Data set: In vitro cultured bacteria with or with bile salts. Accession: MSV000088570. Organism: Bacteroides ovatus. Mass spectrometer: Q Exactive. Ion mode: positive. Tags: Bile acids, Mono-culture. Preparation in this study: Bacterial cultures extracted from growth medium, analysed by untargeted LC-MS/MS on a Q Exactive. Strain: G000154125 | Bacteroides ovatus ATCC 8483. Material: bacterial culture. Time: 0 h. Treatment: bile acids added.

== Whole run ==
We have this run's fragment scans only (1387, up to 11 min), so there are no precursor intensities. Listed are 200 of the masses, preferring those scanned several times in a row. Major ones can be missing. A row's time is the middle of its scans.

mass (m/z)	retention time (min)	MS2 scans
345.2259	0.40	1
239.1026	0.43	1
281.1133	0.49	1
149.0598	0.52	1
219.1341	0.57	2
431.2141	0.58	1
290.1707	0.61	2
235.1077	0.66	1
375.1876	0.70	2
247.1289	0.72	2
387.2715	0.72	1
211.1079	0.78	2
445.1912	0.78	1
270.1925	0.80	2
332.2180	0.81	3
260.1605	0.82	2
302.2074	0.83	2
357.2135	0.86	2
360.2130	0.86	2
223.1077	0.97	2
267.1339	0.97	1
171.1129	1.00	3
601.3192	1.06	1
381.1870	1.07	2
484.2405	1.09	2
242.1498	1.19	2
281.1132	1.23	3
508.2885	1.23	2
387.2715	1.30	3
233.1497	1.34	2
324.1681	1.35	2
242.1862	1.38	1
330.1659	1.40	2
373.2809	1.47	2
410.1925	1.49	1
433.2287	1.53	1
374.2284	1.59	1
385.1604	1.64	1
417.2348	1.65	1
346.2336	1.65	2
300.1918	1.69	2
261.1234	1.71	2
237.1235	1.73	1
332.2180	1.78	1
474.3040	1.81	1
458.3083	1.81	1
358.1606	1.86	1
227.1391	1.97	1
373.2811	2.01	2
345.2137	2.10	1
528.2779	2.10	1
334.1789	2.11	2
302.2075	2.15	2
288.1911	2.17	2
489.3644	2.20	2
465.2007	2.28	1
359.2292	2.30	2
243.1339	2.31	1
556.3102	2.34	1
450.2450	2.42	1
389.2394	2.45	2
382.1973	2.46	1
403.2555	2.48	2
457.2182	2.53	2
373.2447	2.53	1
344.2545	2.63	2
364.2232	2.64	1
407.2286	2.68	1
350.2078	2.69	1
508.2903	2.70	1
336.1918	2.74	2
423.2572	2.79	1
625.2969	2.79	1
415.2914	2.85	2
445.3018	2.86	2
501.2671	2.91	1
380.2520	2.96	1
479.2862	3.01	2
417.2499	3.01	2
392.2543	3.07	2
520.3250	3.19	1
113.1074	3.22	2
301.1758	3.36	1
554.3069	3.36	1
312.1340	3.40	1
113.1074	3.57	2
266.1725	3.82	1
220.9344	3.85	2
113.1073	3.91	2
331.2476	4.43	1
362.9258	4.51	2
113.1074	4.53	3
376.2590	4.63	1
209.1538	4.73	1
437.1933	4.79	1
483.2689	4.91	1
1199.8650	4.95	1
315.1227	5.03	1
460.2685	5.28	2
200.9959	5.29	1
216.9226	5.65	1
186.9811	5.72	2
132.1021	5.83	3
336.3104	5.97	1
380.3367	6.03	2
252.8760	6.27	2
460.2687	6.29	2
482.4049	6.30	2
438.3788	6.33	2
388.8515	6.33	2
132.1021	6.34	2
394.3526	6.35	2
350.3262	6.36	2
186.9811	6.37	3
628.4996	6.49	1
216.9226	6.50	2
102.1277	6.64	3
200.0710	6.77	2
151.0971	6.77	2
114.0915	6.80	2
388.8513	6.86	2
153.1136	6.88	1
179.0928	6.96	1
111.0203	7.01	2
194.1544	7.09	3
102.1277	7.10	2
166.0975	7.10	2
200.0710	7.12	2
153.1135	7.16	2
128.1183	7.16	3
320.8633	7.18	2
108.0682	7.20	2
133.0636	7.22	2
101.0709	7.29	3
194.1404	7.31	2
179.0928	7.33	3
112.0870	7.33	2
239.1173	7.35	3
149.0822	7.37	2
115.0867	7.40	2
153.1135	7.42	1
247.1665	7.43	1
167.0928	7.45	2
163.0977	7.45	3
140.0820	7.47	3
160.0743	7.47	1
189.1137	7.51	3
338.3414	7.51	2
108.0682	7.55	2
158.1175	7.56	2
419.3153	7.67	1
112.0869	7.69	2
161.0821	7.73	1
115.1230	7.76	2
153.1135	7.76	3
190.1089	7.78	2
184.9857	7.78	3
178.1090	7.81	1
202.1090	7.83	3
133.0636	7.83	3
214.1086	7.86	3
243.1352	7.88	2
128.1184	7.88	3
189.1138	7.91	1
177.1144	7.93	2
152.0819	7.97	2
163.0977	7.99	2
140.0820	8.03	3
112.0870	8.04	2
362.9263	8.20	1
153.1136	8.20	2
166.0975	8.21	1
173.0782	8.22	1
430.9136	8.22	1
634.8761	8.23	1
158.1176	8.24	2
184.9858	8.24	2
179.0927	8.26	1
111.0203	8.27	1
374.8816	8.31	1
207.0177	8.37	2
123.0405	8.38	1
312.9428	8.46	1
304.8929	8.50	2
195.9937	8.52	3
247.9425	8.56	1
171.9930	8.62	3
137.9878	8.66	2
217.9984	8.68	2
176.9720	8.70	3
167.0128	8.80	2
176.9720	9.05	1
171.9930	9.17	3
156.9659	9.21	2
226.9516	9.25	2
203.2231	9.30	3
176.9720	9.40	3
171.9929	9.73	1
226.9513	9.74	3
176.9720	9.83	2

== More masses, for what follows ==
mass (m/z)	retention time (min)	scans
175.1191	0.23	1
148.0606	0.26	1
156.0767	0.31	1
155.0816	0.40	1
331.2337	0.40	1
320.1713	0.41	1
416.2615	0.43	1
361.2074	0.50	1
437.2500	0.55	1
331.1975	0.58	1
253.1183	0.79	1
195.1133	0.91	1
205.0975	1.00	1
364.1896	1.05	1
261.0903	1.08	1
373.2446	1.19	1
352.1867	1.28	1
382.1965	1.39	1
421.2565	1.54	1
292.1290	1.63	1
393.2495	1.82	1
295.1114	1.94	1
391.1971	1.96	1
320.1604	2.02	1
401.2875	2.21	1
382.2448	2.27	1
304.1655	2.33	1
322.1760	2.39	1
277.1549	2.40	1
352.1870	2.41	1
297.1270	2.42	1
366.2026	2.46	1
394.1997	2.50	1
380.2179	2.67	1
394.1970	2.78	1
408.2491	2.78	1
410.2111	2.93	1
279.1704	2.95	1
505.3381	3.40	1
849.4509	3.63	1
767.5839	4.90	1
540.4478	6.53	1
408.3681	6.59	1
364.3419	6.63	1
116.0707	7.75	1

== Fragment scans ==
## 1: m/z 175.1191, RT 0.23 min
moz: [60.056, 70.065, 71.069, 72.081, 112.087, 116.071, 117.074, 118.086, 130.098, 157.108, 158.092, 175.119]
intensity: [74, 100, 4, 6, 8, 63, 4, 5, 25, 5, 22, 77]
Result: [M+H]+ of Arginine (C6H14N4O2); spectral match. N=C(N)NCCCC(N)C(=O)O. Compound class: Organic acids and derivatives > Carboxylic acids and derivatives.

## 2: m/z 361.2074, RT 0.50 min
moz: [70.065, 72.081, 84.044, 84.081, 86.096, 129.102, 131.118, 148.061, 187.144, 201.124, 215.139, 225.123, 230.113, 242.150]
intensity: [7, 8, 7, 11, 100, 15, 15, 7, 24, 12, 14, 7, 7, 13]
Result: [M+H]+ of C15H28N4O6; a weak lead is Leu-Gln-Thr, CC(C)CC(N)C(=O)NC(CCC(N)=O)C(=O)NC(C(=O)O)C(C)O or something close to it.
Candidates for C15H28N4O6 [M+H]+, with the chance of each: Leu-Gln-Thr, CC(C)CC(N)C(=O)NC(CCC(N)=O)C(=O)NC(C(=O)O)C(C)O, p=0.33; Leu-Thr-Gln, CC(C)CC(N)C(=O)NC(C(=O)NC(CCC(N)=O)C(=O)O)C(C)O, p=0.05; Ile-Gln-Thr, CCC(C)C(N)C(=O)NC(CCC(N)=O)C(=O)NC(C(=O)O)C(C)O, p=0.05; none of these, p=0.57

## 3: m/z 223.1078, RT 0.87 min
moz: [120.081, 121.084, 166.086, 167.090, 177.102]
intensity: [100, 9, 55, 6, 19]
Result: Peaks explained: 166.086 C9H12NO2+, 120.081 C8H10N+. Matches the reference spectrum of Glycyl-L-phenylalanine. Formula C11H14N2O3, ion [M+H]+, structure NCC(=O)NC(Cc1ccccc1)C(=O)O. Compound class: Carboxylic acids and derivatives.

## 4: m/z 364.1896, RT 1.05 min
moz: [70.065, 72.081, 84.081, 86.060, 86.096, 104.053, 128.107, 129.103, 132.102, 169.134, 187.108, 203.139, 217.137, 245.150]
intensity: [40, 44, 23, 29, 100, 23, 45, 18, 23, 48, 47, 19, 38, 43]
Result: [M+H]+ of C15H29N3O5S; a weak lead is Leu-Thr-Met, CSCCC(NC(=O)C(NC(=O)C(N)CC(C)C)C(C)O)C(=O)O or something close to it.

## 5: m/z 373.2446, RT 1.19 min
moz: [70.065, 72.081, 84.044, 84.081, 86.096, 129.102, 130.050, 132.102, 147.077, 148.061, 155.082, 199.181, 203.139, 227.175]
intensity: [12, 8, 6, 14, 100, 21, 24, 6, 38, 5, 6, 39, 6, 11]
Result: [M+H]+ of C17H32N4O5; a weak lead is Ile-Ile-Gln, CCC(C)C(N)C(=O)NC(C(=O)NC(CCC(N)=O)C(=O)O)C(C)CC or something close to it. Class: Polypeptides.
Candidates for C17H32N4O5 [M+H]+, with the chance of each: Ile-Ile-Gln, CCC(C)C(N)C(=O)NC(C(=O)NC(CCC(N)=O)C(=O)O)C(C)CC, p=0.12; Ile-Leu-Gln, CCC(C)C(N)C(=O)NC(CC(C)C)C(=O)NC(CCC(N)=O)C(=O)O, p=0.04; Leu-Leu-Gln, CC(C)CC(N)C(=O)NC(CC(C)C)C(=O)NC(CCC(N)=O)C(=O)O, p=0.03; none of these, p=0.81

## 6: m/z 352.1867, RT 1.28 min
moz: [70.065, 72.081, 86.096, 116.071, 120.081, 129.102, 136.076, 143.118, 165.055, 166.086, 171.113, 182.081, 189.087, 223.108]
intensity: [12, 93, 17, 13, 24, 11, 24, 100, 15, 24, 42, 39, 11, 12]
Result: Assigned ions: 182.081 C9H12NO3+, 171.113 C8H15N2O2+, 143.118 C7H15N2O+, 136.076 C8H10NO+, 120.081 C8H10N+, 72.081 C4H10N+. [M+H]+ of C17H25N3O5; a weak lead is Ala-Val-Tyr, CC(N)C(=O)NC(C(=O)NC(Cc1ccc(O)cc1)C(=O)O)C(C)C or something close to it. Class: Polypeptides.

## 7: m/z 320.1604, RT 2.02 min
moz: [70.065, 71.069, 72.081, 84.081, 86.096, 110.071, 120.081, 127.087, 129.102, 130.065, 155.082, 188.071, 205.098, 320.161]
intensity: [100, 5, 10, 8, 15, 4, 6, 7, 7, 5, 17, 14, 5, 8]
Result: Fragment formulas: 155.082 C7H11N2O2+, 70.065 C4H8N+. [M+H]+ of C16H21N3O4; a weak lead is Pro-Gly-Phe, O=C(CNC(=O)C1CCCN1)NC(Cc1ccccc1)C(=O)O or something close to it.

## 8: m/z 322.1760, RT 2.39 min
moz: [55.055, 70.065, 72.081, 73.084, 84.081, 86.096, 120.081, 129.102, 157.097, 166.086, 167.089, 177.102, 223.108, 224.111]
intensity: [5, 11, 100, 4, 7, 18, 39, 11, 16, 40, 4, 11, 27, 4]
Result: Peaks explained: 166.086 C9H12NO2+, 120.081 C8H10N+, 72.081 C4H10N+. [M+H]+ of C16H23N3O4; a weak lead is Val-Gly-Phe, CC(C)C(N)C(=O)NCC(=O)NC(Cc1ccccc1)C(=O)O or something close to it. Class: Polypeptides.

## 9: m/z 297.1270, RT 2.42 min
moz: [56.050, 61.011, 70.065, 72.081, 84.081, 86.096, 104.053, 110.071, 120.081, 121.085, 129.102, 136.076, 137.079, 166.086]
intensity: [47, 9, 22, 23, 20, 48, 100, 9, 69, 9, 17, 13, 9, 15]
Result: Fragment formulas: 120.081 C8H10N+, 104.053 C4H10NS+, 86.096 C5H12N+. C14H20N2O3S, [M+H]+: H-Met-Phe-OH or an isomer (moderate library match). O=C(NC(Cc1ccccc1)C(=O)O)C(N)CCSC. (Organic acids and derivatives / Carboxylic acids and derivatives)

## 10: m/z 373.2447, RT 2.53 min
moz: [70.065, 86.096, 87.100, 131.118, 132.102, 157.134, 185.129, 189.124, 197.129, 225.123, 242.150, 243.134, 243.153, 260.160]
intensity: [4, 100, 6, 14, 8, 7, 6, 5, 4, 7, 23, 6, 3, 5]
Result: Assigned product ions: 242.150 C11H20N3O3+, 132.102 C6H14NO2+, 131.118 C6H15N2O+, 86.096 C5H12N+. [M+H]+ of C17H32N4O5; a weak lead is Gln-Leu-Ile, CCC(C)C(NC(=O)C(CC(C)C)NC(=O)C(N)CCC(N)=O)C(=O)O or something close to it. Class: Carboxylic acids and derivatives.

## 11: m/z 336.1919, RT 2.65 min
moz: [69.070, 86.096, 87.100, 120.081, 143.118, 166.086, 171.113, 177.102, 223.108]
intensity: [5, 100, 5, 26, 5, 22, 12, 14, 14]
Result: [M+H]+ of C17H25N3O4; a weak lead is Ile-Gly-Phe, CCC(C)C(N)C(=O)NCC(=O)NC(Cc1ccccc1)C(=O)O or something close to it. Class: Polypeptides.

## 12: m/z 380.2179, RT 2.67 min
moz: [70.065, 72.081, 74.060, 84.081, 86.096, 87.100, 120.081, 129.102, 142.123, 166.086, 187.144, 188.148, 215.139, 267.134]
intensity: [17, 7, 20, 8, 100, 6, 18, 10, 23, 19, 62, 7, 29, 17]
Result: [M+H]+ of C19H29N3O5; a weak lead is Ile-Thr-Phe, CCC(C)C(N)C(=O)NC(C(=O)NC(Cc1ccccc1)C(=O)O)C(C)O or something close to it. Class: Polypeptides.

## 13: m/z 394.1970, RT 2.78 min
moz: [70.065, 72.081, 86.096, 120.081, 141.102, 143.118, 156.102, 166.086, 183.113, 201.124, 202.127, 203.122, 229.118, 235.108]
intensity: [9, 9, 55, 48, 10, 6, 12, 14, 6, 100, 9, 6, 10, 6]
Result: [M+H]+ of C19H27N3O6; a weak lead is Asp-Ile-Phe, CCC(C)C(NC(=O)C(N)CC(=O)O)C(=O)NC(Cc1ccccc1)C(=O)O or something close to it. Class: Polypeptides.

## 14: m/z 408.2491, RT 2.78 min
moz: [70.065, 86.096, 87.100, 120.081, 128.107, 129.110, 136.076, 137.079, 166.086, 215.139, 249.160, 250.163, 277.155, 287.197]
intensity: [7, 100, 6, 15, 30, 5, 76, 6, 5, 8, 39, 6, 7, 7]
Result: [M+H]+ of C21H33N3O5; a weak lead is Tyr-Leu-Ile, CCC(C)C(NC(=O)C(CC(C)C)NC(=O)C(N)Cc1ccc(O)cc1)C(=O)O or something close to it.

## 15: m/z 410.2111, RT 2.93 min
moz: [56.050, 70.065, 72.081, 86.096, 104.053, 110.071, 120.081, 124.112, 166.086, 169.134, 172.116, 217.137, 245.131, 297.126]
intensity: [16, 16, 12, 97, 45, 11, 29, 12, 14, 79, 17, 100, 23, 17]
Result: [M+H]+ of C20H31N3O4S; a weak lead is Ile-Met-Phe, CCC(C)C(N)C(=O)NC(CCSC)C(=O)NC(Cc1ccccc1)C(=O)O or something close to it. Class: Polypeptides.
Candidates for C20H31N3O4S [M+H]+, with the chance of each: Ile-Met-Phe, CCC(C)C(N)C(=O)NC(CCSC)C(=O)NC(Cc1ccccc1)C(=O)O, p=0.13; Leu-Met-Phe, CSCCC(NC(=O)C(N)CC(C)C)C(=O)NC(Cc1ccccc1)C(=O)O, p=0.07; none of these, p=0.80

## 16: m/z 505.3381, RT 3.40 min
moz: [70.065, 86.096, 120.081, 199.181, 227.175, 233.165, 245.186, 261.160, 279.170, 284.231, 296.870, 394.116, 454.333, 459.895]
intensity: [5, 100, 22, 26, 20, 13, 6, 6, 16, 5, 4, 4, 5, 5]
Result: [M+H]+ of C27H44N4O5; a weak lead is CC(C)CC(N)C(=O)NC(CC(C)C)C(=O)NC(CC(C)C)C(=O)NC(Cc1ccccc1)C(=O)O or something close to it. Class: Polypeptides.
Candidates for C27H44N4O5 [M+H]+, with the chance of each: CC(C)CC(N)C(=O)NC(CC(C)C)C(=O)NC(CC(C)C)C(=O)NC(Cc1ccccc1)C(=O)O, p=0.15; CCC(C)C(N)C(=O)NC(C(=O)NC(C(=O)NC(Cc1ccccc1)C(=O)O)C(C)CC)C(C)CC, p=0.06; none of these, p=0.79

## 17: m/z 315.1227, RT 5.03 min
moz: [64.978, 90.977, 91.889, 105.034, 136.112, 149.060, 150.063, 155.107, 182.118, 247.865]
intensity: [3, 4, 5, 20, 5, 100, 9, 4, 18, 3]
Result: Likely Diethylene glycol dibenzoate, O=C(OCCOCCOC(=O)c1ccccc1)c1ccccc1 (C18H18O5, [M+H]+). This scan alone may not settle the call.
Candidates for C18H18O5 [M+H]+, with the chance of each: Diethylene glycol dibenzoate, O=C(OCCOCCOC(=O)c1ccccc1)c1ccccc1, p=0.78; none of these, p=0.22

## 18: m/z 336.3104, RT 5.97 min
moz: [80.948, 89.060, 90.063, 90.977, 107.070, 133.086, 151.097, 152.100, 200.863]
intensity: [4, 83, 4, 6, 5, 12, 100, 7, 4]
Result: Fragments: 151.097 C6H15O4+, 107.070 C4H11O3+. [M+NH4]+ of C18H38O4; probably Triethylene Glycol Monododecyl Ether, CCCCCCCCCCCCOCCOCCOCCO or a near isomer. Class: Organooxygen compounds.

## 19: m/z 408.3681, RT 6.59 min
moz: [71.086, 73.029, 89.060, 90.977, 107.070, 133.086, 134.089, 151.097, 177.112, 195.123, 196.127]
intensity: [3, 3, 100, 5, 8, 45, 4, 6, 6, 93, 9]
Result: [M+NH4]+ of C22H46O5; a weak lead is 2-[2-[2-(2-tetradecoxyethoxy)ethoxy]ethoxy]ethanol, CCCCCCCCCCCCCCOCCOCCOCCOCCO or something close to it. Class: Organooxygen compounds.

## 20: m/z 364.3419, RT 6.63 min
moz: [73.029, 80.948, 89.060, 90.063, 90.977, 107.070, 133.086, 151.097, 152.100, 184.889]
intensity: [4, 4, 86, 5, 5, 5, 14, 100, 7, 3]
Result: Assigned product ions: 151.097 C6H15O4+, 107.070 C4H11O3+. [M+NH4]+ of C20H42O4; a weak lead is 2-[2-(2-tetradecoxyethoxy)ethoxy]ethanol, CCCCCCCCCCCCCCOCCOCCOCCO or something close to it. Class: Organooxygen compounds.

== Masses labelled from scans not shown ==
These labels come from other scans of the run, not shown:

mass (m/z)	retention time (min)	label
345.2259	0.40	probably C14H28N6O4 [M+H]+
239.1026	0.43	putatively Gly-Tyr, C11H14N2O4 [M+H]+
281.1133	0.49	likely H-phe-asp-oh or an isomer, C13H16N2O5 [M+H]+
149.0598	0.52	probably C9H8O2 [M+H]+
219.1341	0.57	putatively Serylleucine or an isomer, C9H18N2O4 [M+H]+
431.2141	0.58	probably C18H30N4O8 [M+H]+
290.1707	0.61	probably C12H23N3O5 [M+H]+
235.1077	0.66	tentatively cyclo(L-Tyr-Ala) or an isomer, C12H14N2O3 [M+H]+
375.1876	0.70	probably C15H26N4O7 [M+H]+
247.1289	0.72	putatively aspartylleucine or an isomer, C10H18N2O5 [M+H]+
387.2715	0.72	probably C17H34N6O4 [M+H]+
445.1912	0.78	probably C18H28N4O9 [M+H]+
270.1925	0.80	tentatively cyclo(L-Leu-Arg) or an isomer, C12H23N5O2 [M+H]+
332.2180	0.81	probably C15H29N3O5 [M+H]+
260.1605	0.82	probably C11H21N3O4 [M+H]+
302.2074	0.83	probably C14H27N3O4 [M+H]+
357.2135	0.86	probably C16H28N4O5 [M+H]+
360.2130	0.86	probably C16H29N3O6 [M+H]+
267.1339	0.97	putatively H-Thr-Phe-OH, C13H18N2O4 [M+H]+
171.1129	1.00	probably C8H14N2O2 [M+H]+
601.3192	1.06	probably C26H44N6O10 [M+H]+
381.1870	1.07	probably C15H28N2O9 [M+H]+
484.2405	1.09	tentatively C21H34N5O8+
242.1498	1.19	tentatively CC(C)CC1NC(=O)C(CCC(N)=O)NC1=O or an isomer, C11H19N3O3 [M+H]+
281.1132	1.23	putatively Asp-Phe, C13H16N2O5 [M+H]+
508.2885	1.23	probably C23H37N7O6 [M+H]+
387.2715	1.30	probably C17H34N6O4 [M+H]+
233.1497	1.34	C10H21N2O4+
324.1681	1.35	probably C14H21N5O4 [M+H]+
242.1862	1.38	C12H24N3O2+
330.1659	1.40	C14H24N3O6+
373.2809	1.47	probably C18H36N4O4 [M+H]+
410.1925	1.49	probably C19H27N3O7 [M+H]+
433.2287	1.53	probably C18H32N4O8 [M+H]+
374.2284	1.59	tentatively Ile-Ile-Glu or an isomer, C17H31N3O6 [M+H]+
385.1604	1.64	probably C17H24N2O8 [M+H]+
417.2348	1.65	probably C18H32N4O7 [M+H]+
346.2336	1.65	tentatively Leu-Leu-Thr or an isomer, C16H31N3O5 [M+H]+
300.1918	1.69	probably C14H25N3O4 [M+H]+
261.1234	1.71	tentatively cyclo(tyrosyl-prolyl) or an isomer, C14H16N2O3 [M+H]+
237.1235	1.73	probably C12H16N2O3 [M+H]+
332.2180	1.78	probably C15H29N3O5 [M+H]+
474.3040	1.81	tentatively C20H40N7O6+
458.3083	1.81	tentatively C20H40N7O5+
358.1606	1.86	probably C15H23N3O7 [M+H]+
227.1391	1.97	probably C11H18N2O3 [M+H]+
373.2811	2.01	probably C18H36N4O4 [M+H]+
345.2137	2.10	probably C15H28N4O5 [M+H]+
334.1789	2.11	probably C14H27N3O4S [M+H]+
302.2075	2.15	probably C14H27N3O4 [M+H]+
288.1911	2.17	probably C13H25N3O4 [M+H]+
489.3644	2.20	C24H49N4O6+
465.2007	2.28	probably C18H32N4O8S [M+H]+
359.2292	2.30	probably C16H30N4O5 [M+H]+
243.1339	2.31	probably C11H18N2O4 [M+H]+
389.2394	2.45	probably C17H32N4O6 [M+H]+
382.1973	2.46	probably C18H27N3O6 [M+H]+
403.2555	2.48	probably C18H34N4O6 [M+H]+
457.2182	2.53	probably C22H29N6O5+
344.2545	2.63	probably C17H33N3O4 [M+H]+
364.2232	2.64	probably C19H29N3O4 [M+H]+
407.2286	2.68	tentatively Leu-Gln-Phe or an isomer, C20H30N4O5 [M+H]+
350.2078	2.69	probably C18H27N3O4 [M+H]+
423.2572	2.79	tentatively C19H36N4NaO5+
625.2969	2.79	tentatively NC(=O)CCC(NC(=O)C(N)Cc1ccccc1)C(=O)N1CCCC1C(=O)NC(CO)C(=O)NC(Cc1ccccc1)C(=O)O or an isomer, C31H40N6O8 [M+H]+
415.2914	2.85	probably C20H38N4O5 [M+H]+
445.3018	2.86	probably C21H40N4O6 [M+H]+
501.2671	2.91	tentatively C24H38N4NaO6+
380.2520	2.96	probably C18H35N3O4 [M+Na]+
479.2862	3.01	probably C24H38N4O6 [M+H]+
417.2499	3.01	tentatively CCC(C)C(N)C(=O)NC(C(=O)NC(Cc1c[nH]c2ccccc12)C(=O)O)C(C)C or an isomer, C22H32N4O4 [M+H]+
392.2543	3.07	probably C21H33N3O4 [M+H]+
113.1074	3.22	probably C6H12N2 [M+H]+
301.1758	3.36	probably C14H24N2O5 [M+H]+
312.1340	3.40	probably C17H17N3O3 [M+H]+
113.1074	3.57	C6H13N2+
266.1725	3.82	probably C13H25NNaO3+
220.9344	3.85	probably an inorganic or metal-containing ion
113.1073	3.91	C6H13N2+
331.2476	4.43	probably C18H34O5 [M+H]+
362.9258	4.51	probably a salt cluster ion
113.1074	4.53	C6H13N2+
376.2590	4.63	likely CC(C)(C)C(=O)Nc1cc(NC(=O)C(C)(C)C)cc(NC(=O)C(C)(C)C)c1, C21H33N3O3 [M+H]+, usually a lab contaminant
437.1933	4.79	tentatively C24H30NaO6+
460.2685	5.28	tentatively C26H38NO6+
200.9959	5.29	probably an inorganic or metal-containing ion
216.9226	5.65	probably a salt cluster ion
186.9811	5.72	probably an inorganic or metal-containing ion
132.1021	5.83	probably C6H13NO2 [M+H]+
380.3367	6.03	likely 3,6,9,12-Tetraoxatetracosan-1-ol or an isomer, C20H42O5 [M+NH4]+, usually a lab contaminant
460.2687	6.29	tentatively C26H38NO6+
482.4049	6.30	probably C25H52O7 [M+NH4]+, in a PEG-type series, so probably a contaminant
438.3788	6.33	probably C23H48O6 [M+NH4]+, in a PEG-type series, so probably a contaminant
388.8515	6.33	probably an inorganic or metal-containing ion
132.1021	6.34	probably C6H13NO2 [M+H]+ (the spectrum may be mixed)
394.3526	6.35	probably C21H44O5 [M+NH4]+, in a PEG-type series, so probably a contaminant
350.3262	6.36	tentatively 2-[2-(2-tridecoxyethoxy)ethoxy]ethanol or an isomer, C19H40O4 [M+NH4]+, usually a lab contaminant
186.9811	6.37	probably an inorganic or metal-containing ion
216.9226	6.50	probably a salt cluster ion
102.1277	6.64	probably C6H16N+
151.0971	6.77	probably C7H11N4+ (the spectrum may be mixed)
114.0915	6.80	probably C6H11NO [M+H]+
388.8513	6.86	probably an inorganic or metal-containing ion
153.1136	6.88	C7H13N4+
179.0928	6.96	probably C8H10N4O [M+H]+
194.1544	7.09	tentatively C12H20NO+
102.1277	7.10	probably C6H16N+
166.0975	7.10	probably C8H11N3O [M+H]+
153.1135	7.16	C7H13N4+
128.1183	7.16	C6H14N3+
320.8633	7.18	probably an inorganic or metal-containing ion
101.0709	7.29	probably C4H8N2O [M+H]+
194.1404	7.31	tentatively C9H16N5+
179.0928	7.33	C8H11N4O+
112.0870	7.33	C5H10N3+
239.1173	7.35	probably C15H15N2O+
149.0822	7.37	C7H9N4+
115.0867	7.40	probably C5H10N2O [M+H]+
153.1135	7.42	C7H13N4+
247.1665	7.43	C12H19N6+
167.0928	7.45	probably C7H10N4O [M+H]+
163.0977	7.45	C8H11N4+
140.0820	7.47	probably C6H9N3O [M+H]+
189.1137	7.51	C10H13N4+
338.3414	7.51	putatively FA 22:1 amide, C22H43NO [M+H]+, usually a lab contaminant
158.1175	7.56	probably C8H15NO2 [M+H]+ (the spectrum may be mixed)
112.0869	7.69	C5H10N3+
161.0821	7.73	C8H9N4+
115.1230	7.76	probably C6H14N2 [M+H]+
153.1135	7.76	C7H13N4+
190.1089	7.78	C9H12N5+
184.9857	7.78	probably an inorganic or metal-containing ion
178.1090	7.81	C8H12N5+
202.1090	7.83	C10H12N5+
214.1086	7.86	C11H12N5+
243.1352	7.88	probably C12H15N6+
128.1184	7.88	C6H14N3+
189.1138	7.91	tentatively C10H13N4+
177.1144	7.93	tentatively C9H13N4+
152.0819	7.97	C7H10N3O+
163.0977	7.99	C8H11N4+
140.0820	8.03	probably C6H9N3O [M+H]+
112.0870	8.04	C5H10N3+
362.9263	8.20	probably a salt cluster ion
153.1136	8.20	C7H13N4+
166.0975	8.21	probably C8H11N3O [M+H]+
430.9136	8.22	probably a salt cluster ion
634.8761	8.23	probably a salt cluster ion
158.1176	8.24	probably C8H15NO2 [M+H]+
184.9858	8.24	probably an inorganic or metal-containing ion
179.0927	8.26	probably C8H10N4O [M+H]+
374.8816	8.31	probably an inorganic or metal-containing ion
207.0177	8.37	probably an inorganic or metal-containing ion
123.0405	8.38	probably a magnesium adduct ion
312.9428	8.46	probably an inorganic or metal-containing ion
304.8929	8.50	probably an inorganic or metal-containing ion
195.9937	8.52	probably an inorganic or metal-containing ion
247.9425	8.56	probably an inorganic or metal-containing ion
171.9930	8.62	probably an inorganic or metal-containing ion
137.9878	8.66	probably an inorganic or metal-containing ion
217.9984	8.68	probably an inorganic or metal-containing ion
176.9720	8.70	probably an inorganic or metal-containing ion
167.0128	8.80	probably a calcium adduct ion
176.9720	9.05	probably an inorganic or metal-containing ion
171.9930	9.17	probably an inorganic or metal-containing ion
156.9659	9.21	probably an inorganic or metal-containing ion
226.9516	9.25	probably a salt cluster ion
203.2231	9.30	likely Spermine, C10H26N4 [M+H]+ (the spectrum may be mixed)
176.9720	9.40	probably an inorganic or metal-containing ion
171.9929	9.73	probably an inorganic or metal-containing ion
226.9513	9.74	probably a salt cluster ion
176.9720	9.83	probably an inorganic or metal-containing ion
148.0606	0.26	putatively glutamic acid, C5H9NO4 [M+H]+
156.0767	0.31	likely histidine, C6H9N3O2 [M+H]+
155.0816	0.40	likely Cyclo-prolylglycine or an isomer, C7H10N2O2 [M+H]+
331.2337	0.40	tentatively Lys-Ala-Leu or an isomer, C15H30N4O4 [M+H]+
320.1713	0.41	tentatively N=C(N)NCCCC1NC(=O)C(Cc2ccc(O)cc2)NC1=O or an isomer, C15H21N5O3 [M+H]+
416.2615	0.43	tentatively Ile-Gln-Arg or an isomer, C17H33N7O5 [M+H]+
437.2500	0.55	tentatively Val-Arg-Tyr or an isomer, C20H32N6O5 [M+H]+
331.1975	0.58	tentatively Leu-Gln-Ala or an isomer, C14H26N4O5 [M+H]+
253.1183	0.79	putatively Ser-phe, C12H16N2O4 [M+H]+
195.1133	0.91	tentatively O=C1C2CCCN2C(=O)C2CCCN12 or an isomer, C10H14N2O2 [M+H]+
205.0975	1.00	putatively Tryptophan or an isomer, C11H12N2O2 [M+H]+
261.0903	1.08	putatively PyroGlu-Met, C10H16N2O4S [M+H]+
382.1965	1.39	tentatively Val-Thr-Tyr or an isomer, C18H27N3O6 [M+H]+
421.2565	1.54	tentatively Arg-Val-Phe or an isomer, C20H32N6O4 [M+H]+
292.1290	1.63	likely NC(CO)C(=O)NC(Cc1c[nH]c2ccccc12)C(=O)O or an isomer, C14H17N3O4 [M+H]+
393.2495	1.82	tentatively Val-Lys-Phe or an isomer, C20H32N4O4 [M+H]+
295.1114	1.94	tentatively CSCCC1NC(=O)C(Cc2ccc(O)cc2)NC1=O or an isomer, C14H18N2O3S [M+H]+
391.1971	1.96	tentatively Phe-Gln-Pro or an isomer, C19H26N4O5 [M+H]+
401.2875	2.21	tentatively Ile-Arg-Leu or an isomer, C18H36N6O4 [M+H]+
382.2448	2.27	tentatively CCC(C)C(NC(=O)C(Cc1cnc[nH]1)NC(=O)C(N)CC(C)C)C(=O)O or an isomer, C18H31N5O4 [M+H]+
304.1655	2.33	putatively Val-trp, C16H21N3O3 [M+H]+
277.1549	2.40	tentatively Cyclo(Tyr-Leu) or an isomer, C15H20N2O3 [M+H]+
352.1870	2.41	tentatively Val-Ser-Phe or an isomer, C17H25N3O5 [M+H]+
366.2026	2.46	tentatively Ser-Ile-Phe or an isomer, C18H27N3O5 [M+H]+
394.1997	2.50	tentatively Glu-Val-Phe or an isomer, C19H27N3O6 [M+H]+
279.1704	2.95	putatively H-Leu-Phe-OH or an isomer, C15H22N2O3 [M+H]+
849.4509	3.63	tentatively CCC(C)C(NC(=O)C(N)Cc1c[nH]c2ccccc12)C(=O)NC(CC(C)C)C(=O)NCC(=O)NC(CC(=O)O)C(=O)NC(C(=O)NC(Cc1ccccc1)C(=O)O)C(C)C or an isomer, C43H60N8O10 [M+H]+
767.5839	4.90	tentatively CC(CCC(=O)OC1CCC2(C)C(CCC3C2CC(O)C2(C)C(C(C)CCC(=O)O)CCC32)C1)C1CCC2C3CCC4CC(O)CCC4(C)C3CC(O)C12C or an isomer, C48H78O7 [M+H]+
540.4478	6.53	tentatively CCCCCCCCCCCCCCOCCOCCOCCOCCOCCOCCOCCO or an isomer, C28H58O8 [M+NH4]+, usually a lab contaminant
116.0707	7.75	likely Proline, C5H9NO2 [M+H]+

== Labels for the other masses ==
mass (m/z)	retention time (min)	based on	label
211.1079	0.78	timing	probably [M+H-2H2O]+ of the molecule that gives 247.1289 (putatively aspartylleucine or an isomer)
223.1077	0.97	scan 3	putatively Glycyl-L-phenylalanine, C11H14N2O3 [M+H]+
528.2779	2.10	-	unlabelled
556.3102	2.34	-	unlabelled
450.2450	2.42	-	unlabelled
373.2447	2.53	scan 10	tentatively Gln-Leu-Ile or an isomer, C17H32N4O5 [M+H]+
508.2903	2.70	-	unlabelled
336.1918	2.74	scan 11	tentatively Ile-Gly-Phe or an isomer, C17H25N3O4 [M+H]+
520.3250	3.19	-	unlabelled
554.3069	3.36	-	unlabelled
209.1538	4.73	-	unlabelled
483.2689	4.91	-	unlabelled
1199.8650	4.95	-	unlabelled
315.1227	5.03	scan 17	likely Diethylene glycol dibenzoate, C18H18O5 [M+H]+, usually a lab contaminant
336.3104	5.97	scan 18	likely Triethylene Glycol Monododecyl Ether or an isomer, C18H38O4 [M+NH4]+, usually a lab contaminant
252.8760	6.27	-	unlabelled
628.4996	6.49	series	likely an ethoxylated polymer, in a series 44.026 Da apart in neutral mass
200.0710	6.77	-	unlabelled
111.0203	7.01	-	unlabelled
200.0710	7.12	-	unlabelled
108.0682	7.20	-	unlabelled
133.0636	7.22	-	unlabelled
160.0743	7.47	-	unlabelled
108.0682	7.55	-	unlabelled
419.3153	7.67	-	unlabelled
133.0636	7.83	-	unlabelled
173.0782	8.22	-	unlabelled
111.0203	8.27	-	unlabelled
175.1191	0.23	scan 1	putatively Arginine, C6H14N4O2 [M+H]+
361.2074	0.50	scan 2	tentatively Leu-Gln-Thr or an isomer, C15H28N4O6 [M+H]+
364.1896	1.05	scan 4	tentatively Leu-Thr-Met or an isomer, C15H29N3O5S [M+H]+
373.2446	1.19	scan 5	tentatively Ile-Ile-Gln or an isomer, C17H32N4O5 [M+H]+
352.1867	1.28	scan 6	tentatively Ala-Val-Tyr or an isomer, C17H25N3O5 [M+H]+
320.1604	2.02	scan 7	tentatively Pro-Gly-Phe or an isomer, C16H21N3O4 [M+H]+
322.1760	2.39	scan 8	tentatively Val-Gly-Phe or an isomer, C16H23N3O4 [M+H]+
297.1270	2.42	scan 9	tentatively H-Met-Phe-OH or an isomer, C14H20N2O3S [M+H]+
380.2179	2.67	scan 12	tentatively Ile-Thr-Phe or an isomer, C19H29N3O5 [M+H]+
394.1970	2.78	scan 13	tentatively Asp-Ile-Phe or an isomer, C19H27N3O6 [M+H]+
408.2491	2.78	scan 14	tentatively Tyr-Leu-Ile or an isomer, C21H33N3O5 [M+H]+
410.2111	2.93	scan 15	tentatively Ile-Met-Phe or an isomer, C20H31N3O4S [M+H]+
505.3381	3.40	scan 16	tentatively CC(C)CC(N)C(=O)NC(CC(C)C)C(=O)NC(CC(C)C)C(=O)NC(Cc1ccccc1)C(=O)O or an isomer, C27H44N4O5 [M+H]+
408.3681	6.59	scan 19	tentatively 2-[2-[2-(2-tetradecoxyethoxy)ethoxy]ethoxy]ethanol or an isomer, C22H46O5 [M+NH4]+, usually a lab contaminant
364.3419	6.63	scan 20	tentatively 2-[2-(2-tetradecoxyethoxy)ethoxy]ethanol or an isomer, C20H42O4 [M+NH4]+, usually a lab contaminant

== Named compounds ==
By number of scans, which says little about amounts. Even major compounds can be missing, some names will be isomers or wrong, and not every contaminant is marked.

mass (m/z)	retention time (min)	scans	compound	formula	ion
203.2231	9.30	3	likely Spermine (the spectrum may be mixed)	C10H26N4	[M+H]+
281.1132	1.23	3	putatively Asp-Phe	C13H16N2O5	[M+H]+
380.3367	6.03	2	likely 3,6,9,12-Tetraoxatetracosan-1-ol or an isomer, usually a lab contaminant	C20H42O5	[M+NH4]+
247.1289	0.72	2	putatively aspartylleucine or an isomer	C10H18N2O5	[M+H]+
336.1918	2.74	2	tentatively Ile-Gly-Phe or an isomer	C17H25N3O4	[M+H]+
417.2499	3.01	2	tentatively CCC(C)C(N)C(=O)NC(C(=O)NC(Cc1c[nH]c2ccccc12)C(=O)O)C(C)C or an isomer	C22H32N4O4	[M+H]+
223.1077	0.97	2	putatively Glycyl-L-phenylalanine	C11H14N2O3	[M+H]+
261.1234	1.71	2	tentatively cyclo(tyrosyl-prolyl) or an isomer	C14H16N2O3	[M+H]+
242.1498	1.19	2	tentatively CC(C)CC1NC(=O)C(CCC(N)=O)NC1=O or an isomer	C11H19N3O3	[M+H]+
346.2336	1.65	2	tentatively Leu-Leu-Thr or an isomer	C16H31N3O5	[M+H]+
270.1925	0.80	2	tentatively cyclo(L-Leu-Arg) or an isomer	C12H23N5O2	[M+H]+
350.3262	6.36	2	tentatively 2-[2-(2-tridecoxyethoxy)ethoxy]ethanol or an isomer, usually a lab contaminant	C19H40O4	[M+NH4]+
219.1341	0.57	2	putatively Serylleucine or an isomer	C9H18N2O4	[M+H]+
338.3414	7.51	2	putatively FA 22:1 amide, usually a lab contaminant	C22H43NO	[M+H]+
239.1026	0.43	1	putatively Gly-Tyr	C11H14N2O4	[M+H]+
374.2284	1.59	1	tentatively Ile-Ile-Glu or an isomer	C17H31N3O6	[M+H]+
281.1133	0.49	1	likely H-phe-asp-oh or an isomer	C13H16N2O5	[M+H]+
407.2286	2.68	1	tentatively Leu-Gln-Phe or an isomer	C20H30N4O5	[M+H]+
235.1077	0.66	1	tentatively cyclo(L-Tyr-Ala) or an isomer	C12H14N2O3	[M+H]+
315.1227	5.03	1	likely Diethylene glycol dibenzoate, usually a lab contaminant	C18H18O5	[M+H]+
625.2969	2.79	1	tentatively NC(=O)CCC(NC(=O)C(N)Cc1ccccc1)C(=O)N1CCCC1C(=O)NC(CO)C(=O)NC(Cc1ccccc1)C(=O)O or an isomer	C31H40N6O8	[M+H]+
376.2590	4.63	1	likely CC(C)(C)C(=O)Nc1cc(NC(=O)C(C)(C)C)cc(NC(=O)C(C)(C)C)c1, usually a lab contaminant	C21H33N3O3	[M+H]+
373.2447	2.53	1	tentatively Gln-Leu-Ile or an isomer	C17H32N4O5	[M+H]+
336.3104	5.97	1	likely Triethylene Glycol Monododecyl Ether or an isomer, usually a lab contaminant	C18H38O4	[M+NH4]+
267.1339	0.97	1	putatively H-Thr-Phe-OH	C13H18N2O4	[M+H]+
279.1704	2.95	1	putatively H-Leu-Phe-OH or an isomer	C15H22N2O3	[M+H]+
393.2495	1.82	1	tentatively Val-Lys-Phe or an isomer	C20H32N4O4	[M+H]+
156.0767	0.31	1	likely histidine	C6H9N3O2	[M+H]+
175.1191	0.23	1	putatively Arginine	C6H14N4O2	[M+H]+
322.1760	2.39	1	tentatively Val-Gly-Phe or an isomer	C16H23N3O4	[M+H]+
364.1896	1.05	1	tentatively Leu-Thr-Met or an isomer	C15H29N3O5S	[M+H]+
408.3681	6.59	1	tentatively 2-[2-[2-(2-tetradecoxyethoxy)ethoxy]ethoxy]ethanol or an isomer, usually a lab contaminant	C22H46O5	[M+NH4]+
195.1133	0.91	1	tentatively O=C1C2CCCN2C(=O)C2CCCN12 or an isomer	C10H14N2O2	[M+H]+
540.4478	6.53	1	tentatively CCCCCCCCCCCCCCOCCOCCOCCOCCOCCOCCOCCO or an isomer, usually a lab contaminant	C28H58O8	[M+NH4]+
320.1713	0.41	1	tentatively N=C(N)NCCCC1NC(=O)C(Cc2ccc(O)cc2)NC1=O or an isomer	C15H21N5O3	[M+H]+
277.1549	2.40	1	tentatively Cyclo(Tyr-Leu) or an isomer	C15H20N2O3	[M+H]+
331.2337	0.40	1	tentatively Lys-Ala-Leu or an isomer	C15H30N4O4	[M+H]+
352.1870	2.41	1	tentatively Val-Ser-Phe or an isomer	C17H25N3O5	[M+H]+
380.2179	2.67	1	tentatively Ile-Thr-Phe or an isomer	C19H29N3O5	[M+H]+
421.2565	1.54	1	tentatively Arg-Val-Phe or an isomer	C20H32N6O4	[M+H]+
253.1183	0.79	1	putatively Ser-phe	C12H16N2O4	[M+H]+
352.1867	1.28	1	tentatively Ala-Val-Tyr or an isomer	C17H25N3O5	[M+H]+
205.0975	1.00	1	putatively Tryptophan or an isomer	C11H12N2O2	[M+H]+
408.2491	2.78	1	tentatively Tyr-Leu-Ile or an isomer	C21H33N3O5	[M+H]+
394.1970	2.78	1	tentatively Asp-Ile-Phe or an isomer	C19H27N3O6	[M+H]+
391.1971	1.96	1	tentatively Phe-Gln-Pro or an isomer	C19H26N4O5	[M+H]+
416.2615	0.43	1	tentatively Ile-Gln-Arg or an isomer	C17H33N7O5	[M+H]+
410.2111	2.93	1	tentatively Ile-Met-Phe or an isomer	C20H31N3O4S	[M+H]+
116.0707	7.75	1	likely Proline	C5H9NO2	[M+H]+
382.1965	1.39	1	tentatively Val-Thr-Tyr or an isomer	C18H27N3O6	[M+H]+
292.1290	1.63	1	likely NC(CO)C(=O)NC(Cc1c[nH]c2ccccc12)C(=O)O or an isomer	C14H17N3O4	[M+H]+
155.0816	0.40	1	likely Cyclo-prolylglycine or an isomer	C7H10N2O2	[M+H]+
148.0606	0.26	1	putatively glutamic acid	C5H9NO4	[M+H]+
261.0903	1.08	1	putatively PyroGlu-Met	C10H16N2O4S	[M+H]+
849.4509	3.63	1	tentatively CCC(C)C(NC(=O)C(N)Cc1c[nH]c2ccccc12)C(=O)NC(CC(C)C)C(=O)NCC(=O)NC(CC(=O)O)C(=O)NC(C(=O)NC(Cc1ccccc1)C(=O)O)C(C)C or an isomer	C43H60N8O10	[M+H]+
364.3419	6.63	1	tentatively 2-[2-(2-tetradecoxyethoxy)ethoxy]ethanol or an isomer, usually a lab contaminant	C20H42O4	[M+NH4]+
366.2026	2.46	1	tentatively Ser-Ile-Phe or an isomer	C18H27N3O5	[M+H]+
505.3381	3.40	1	tentatively CC(C)CC(N)C(=O)NC(CC(C)C)C(=O)NC(CC(C)C)C(=O)NC(Cc1ccccc1)C(=O)O or an isomer	C27H44N4O5	[M+H]+
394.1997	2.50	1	tentatively Glu-Val-Phe or an isomer	C19H27N3O6	[M+H]+
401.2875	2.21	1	tentatively Ile-Arg-Leu or an isomer	C18H36N6O4	[M+H]+
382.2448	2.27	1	tentatively CCC(C)C(NC(=O)C(Cc1cnc[nH]1)NC(=O)C(N)CC(C)C)C(=O)O or an isomer	C18H31N5O4	[M+H]+
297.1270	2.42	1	tentatively H-Met-Phe-OH or an isomer	C14H20N2O3S	[M+H]+
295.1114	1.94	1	tentatively CSCCC1NC(=O)C(Cc2ccc(O)cc2)NC1=O or an isomer	C14H18N2O3S	[M+H]+
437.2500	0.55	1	tentatively Val-Arg-Tyr or an isomer	C20H32N6O5	[M+H]+
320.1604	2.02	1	tentatively Pro-Gly-Phe or an isomer	C16H21N3O4	[M+H]+
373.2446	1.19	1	tentatively Ile-Ile-Gln or an isomer	C17H32N4O5	[M+H]+
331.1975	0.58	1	tentatively Leu-Gln-Ala or an isomer	C14H26N4O5	[M+H]+
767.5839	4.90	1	tentatively CC(CCC(=O)OC1CCC2(C)C(CCC3C2CC(O)C2(C)C(C(C)CCC(=O)O)CCC32)C1)C1CCC2C3CCC4CC(O)CCC4(C)C3CC(O)C12C or an isomer	C48H78O7	[M+H]+
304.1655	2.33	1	putatively Val-trp	C16H21N3O3	[M+H]+
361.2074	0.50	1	tentatively Leu-Gln-Thr or an isomer	C15H28N4O6	[M+H]+